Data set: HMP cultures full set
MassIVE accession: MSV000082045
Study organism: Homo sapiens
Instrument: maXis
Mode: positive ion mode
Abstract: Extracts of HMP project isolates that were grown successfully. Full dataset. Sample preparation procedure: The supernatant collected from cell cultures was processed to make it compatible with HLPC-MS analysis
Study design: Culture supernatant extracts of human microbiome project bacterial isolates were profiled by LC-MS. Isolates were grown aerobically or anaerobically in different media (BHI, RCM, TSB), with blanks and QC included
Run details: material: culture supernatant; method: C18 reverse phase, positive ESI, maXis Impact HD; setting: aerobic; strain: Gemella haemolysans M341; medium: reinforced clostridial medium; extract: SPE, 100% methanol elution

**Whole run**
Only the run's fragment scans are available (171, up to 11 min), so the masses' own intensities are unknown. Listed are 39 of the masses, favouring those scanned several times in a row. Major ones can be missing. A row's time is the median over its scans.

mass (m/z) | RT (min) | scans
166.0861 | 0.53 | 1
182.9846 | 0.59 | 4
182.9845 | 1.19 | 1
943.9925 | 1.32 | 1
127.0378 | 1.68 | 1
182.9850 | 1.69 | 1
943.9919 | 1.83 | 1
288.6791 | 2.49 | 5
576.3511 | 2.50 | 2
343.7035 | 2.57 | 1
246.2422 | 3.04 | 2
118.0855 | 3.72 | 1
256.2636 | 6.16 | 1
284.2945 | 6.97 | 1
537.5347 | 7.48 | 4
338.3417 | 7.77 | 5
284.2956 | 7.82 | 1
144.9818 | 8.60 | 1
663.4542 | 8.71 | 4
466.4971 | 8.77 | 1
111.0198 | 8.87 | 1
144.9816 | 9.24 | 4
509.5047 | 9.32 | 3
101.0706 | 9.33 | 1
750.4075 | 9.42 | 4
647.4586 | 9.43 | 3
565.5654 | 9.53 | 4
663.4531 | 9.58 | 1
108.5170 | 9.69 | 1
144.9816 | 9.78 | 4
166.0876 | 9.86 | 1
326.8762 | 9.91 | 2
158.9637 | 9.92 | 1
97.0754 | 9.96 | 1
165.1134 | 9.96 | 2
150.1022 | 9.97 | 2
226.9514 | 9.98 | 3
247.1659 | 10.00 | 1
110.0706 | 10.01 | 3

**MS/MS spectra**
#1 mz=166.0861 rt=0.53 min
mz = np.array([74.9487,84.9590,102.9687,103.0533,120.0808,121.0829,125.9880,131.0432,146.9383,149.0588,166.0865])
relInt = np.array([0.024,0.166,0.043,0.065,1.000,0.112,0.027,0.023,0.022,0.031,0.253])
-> Phenylalanine, NC(Cc1ccccc1)C(=O)O; C9H11NO2, [M+H]+. No standard was run. Confidence 0.92. Likely class: Carboxylic acids and derivatives. This scan alone may not settle the call.
Structure candidates for C9H11NO2 [M+H]+, most likely first: Phenylalanine, NC(Cc1ccccc1)C(=O)O, p=0.92; something else, p=0.08
Fragment ions: m/z 103.0533 C8H7+ (loss of CH5NO2); m/z 120.0808 C8H10N+ phenylalanine immonium; m/z 166.0865 precursor

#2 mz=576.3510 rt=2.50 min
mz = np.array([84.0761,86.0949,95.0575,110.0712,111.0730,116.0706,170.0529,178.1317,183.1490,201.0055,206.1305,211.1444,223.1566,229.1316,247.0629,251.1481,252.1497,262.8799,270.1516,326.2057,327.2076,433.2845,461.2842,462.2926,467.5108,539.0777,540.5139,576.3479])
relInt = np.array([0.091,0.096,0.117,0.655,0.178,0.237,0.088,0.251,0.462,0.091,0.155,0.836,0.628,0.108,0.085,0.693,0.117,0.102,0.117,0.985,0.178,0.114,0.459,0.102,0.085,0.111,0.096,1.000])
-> Ion C28H46N7O6+, likely [M+H]+ of C28H45N7O6; structure open. Confidence 0.94. Likely class: Polypeptides.
Structure candidates for C28H45N7O6 [M+H]+, most likely first: CC(C)CC(NC(=O)C1CCCN1C(=O)C(CC(C)C)NC(=O)C(N)Cc1cnc[nH]1)C(=O)N1CCCC1C(=O)O, p=0.13; CCC(C)C(NC(=O)C1CCCN1C(=O)C(NC(=O)C(N)Cc1cnc[nH]1)C(C)CC)C(=O)N1CCCC1C(=O)O (in silico), p=0.04; CCC(C)C(NC(=O)C(N)Cc1cnc[nH]1)C(=O)N1CCCC1C(=O)NC(CC(C)C)C(=O)N1CCCC1C(=O)O (in silico), p=0.03; something else, p=0.80
Fragment ions: m/z 86.0949 C5H12N+; m/z 110.0712 C5H8N3+; m/z 116.0706 C5H10NO2+; m/z 183.1490 C10H19N2O+; m/z 206.1305 C13H18O2+•; m/z 211.1444 C11H19N2O2+; m/z 223.1566 C13H21NO2+•; m/z 433.2845 C26H35N5O+•; m/z 461.2842 C23H37N6O4+; m/z 576.3479 precursor

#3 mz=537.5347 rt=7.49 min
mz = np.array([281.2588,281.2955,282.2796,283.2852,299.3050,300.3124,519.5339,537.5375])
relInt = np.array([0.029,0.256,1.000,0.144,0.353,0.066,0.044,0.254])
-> Tentatively N-[2-(hexadecanoylamino)ethyl]hexadecanamide, CCCCCCCCCCCCCCCC(=O)NCCNC(=O)CCCCCCCCCCCCCCC or a related isomer (C34H68N2O2, [M+H]+). Confidence 0.68. Likely class: Fatty Acyls.
Fragment ions: m/z 281.2955 C18H37N2+; m/z 282.2796 C18H36NO+; m/z 299.3050 C18H39N2O+; m/z 537.5375 precursor

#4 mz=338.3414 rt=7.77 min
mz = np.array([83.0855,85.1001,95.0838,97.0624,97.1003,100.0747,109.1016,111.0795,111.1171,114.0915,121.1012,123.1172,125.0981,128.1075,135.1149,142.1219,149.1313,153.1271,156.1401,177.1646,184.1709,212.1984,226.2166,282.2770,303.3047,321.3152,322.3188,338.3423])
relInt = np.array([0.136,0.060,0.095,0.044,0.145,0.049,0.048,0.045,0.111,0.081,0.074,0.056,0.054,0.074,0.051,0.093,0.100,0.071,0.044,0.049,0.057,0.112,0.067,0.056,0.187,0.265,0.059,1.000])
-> Ion C22H44NO+, likely [M+H]+ of C22H43NO; structure open. Confidence 0.97.
Fragment ions: m/z 83.0855 C6H11+; m/z 85.1001 C6H13+; m/z 97.1003 C7H13+; m/z 100.0747 C5H10NO+; m/z 109.1016 C8H13+; m/z 111.0795 C7H11O+; m/z 111.1171 C8H15+; m/z 114.0915 C6H12NO+; m/z 121.1012 C9H13+; m/z 123.1172 C9H15+; m/z 128.1075 C7H14NO+; m/z 142.1219 C8H16NO+; m/z 149.1313 C11H17+; m/z 153.1271 C10H17O+; m/z 177.1646 C13H21+; m/z 226.2166 C14H28NO+; m/z 282.2770 C18H36NO+ (loss of C4H8); m/z 303.3047 C22H39+ (loss of H2O + NH3); m/z 321.3152 C22H41O+ (loss of NH3); m/z 338.3423 precursor

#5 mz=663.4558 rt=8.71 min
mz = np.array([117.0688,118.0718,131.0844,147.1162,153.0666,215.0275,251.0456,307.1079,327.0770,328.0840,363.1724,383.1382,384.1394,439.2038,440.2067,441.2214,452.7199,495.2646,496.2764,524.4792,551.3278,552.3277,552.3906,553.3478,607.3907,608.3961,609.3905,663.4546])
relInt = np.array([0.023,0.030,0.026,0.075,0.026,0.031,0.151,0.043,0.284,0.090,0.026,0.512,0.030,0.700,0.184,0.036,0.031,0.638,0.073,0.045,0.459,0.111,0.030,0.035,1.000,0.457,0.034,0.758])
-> [M+H]+ of Tris(2,4-di-tert-butylphenyl)phosphate (C42H63O4P); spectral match. CC(C)(C)c1ccc(OP(=O)(Oc2ccc(C(C)(C)C)cc2C(C)(C)C)Oc2ccc(C(C)(C)C)cc2C(C)(C)C)c(C(C)(C)C)c1.
Fragment ions: m/z 383.1382 C22H24O4P+; m/z 439.2038 C26H32O4P+; m/z 495.2646 C30H40O4P+; m/z 551.3278 C34H48O4P+; m/z 607.3907 C38H56O4P+ (loss of C4H8); m/z 663.4546 precursor

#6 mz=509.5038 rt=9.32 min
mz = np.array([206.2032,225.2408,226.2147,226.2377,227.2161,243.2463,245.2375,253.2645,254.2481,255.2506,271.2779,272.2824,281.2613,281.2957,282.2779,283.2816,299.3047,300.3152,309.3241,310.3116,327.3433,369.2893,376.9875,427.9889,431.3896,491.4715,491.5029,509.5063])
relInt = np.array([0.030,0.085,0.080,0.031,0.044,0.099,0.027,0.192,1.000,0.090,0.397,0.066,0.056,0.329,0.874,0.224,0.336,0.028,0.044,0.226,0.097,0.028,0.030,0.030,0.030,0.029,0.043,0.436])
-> Ion C32H65N2O2+, likely [M+H]+ of C32H64N2O2; structure open. Confidence 0.93.
Structure candidates for C32H64N2O2 [M+H]+, most likely first: N-[2-(tetradecanoylamino)ethyl]hexadecanamide, CCCCCCCCCCCCCCCC(=O)NCCNC(=O)CCCCCCCCCCCCC, p=0.50; something else, p=0.50
Fragment ions: m/z 226.2147 C14H28NO+; m/z 253.2645 C16H33N2+; m/z 254.2481 C16H32NO+; m/z 281.2957 C18H37N2+; m/z 282.2779 C18H36NO+; m/z 299.3047 C18H39N2O+; m/z 309.3241 C20H41N2+; m/z 310.3116 C20H40NO+; m/z 509.5063 precursor

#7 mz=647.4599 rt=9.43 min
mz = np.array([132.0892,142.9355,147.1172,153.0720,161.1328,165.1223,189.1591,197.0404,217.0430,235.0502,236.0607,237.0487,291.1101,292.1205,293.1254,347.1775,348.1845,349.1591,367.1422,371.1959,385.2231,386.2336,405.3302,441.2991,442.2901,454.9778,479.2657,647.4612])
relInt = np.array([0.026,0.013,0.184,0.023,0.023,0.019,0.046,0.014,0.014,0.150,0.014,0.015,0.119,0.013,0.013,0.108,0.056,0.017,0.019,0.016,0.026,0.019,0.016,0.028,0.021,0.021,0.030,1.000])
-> Ion C42H64O3P+, likely [M+H]+ of C42H63O3P; structure open. This scan alone may not settle the call. Confidence 0.90.
Fragment ions: m/z 147.1172 C11H15+; m/z 161.1328 C12H17+; m/z 235.0502 C12H12O3P+; m/z 367.1422 C22H24O3P+; m/z 647.4612 precursor

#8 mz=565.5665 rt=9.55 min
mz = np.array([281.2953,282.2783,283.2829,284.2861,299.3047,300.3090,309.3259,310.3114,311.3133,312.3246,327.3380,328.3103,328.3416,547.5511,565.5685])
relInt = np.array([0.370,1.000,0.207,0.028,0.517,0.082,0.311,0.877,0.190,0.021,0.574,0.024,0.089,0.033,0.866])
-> [M+H]+ of C36H72N2O2; probably N-[2-(hexadecanoylamino)ethyl]octadecanamide, CCCCCCCCCCCCCCCCCC(=O)NCCNC(=O)CCCCCCCCCCCCCCC or a near isomer. Confidence 0.73.
Fragment ions: m/z 281.2953 C18H37N2+; m/z 282.2783 C18H36NO+; m/z 299.3047 C18H39N2O+; m/z 309.3259 C20H41N2+; m/z 310.3114 C20H40NO+; m/z 327.3380 C20H43N2O+; m/z 565.5685 precursor

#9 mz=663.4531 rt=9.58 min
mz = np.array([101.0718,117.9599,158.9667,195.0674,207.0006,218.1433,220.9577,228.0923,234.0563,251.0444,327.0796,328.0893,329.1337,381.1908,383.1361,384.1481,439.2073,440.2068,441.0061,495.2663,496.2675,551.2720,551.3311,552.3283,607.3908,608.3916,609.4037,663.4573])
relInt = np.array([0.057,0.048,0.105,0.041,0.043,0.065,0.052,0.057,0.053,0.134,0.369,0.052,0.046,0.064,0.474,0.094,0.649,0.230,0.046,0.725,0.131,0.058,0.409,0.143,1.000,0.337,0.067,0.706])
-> [M+H]+ of C42H63O4P, probably Tris(2,4-di-tert-butylphenyl)phosphate, CC(C)(C)c1ccc(OP(=O)(Oc2ccc(C(C)(C)C)cc2C(C)(C)C)Oc2ccc(C(C)(C)C)cc2C(C)(C)C)c(C(C)(C)C)c1. Confidence 0.79. Likely class: Organic phosphoric acids and derivatives.
Structure candidates for C42H63O4P [M+H]+, most likely first: Tris(2,4-di-tert-butylphenyl)phosphate, CC(C)(C)c1ccc(OP(=O)(Oc2ccc(C(C)(C)C)cc2C(C)(C)C)Oc2ccc(C(C)(C)C)cc2C(C)(C)C)c(C(C)(C)C)c1, p=0.79; something else, p=0.21
Fragment ions: m/z 251.0444 C12H12O4P+; m/z 440.2068 C26H33O4P+•; m/z 495.2663 C30H40O4P+; m/z 551.3311 C34H48O4P+; m/z 607.3908 C38H56O4P+ (loss of C4H8); m/z 609.4037 C38H58O4P+ (loss of C4H6); m/z 663.4573 precursor

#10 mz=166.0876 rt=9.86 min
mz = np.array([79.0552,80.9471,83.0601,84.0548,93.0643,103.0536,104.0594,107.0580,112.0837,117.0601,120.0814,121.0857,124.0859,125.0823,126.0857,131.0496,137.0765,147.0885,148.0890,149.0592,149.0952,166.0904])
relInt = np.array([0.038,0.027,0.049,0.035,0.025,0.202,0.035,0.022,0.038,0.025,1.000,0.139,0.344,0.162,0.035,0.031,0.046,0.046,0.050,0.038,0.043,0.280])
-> [M+H]+ of C9H11NO2, probably Phenylalanine, NC(Cc1ccccc1)C(=O)O. Confidence 0.88.
Structure candidates for C9H11NO2 [M+H]+, most likely first: Phenylalanine, NC(Cc1ccccc1)C(=O)O, p=0.88; something else, p=0.12
Fragment ions: m/z 103.0536 C8H7+ (loss of CH5NO2); m/z 120.0814 C8H10N+ phenylalanine immonium

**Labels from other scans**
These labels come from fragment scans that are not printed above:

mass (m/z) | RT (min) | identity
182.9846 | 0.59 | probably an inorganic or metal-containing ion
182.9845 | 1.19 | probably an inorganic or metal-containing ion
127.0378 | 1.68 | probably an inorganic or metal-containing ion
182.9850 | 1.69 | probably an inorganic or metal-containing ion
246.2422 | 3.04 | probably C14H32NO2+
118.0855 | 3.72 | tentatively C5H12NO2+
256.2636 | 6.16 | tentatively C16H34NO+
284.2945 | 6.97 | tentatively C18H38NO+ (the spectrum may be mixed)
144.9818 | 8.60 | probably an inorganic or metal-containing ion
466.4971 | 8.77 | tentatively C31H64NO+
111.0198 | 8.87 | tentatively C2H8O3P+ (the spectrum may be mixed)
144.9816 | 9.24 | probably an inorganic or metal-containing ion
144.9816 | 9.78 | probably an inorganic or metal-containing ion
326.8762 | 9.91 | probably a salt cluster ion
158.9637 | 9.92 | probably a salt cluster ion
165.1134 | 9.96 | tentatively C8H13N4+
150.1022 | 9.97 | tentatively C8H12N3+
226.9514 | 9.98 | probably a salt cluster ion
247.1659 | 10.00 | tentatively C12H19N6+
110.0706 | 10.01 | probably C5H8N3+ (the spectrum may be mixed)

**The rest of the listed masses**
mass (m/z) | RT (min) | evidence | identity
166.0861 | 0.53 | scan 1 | likely Phenylalanine, C9H11NO2 [M+H]+
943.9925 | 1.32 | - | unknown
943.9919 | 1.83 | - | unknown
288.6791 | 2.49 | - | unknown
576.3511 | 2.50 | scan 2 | probably C28H45N7O6 [M+H]+
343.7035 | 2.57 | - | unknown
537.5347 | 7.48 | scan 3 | tentatively N-[2-(hexadecanoylamino)ethyl]hexadecanamide or an isomer, C34H68N2O2 [M+H]+, usually a lab contaminant
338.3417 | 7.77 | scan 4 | probably C22H43NO [M+H]+
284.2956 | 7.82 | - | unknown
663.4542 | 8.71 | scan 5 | putatively Tris(2,4-di-tert-butylphenyl)phosphate, C42H63O4P [M+H]+, usually a lab contaminant
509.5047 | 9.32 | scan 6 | probably C32H64N2O2 [M+H]+
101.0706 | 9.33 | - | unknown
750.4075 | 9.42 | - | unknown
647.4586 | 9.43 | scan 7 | probably C42H63O3P [M+H]+
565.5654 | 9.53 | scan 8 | likely N-[2-(hexadecanoylamino)ethyl]octadecanamide or an isomer, C36H72N2O2 [M+H]+, usually a lab contaminant
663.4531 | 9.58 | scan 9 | likely Tris(2,4-di-tert-butylphenyl)phosphate, C42H63O4P [M+H]+, usually a lab contaminant
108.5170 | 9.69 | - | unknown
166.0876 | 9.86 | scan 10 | likely Phenylalanine, C9H11NO2 [M+H]+
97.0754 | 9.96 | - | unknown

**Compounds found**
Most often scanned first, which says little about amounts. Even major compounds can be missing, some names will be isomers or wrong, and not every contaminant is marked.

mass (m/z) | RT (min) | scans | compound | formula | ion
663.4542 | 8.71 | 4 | putatively Tris(2,4-di-tert-butylphenyl)phosphate, usually a lab contaminant | C42H63O4P | [M+H]+
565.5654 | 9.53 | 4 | likely N-[2-(hexadecanoylamino)ethyl]octadecanamide or an isomer, usually a lab contaminant | C36H72N2O2 | [M+H]+
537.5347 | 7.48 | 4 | tentatively N-[2-(hexadecanoylamino)ethyl]hexadecanamide or an isomer, usually a lab contaminant | C34H68N2O2 | [M+H]+
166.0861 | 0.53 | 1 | likely Phenylalanine | C9H11NO2 | [M+H]+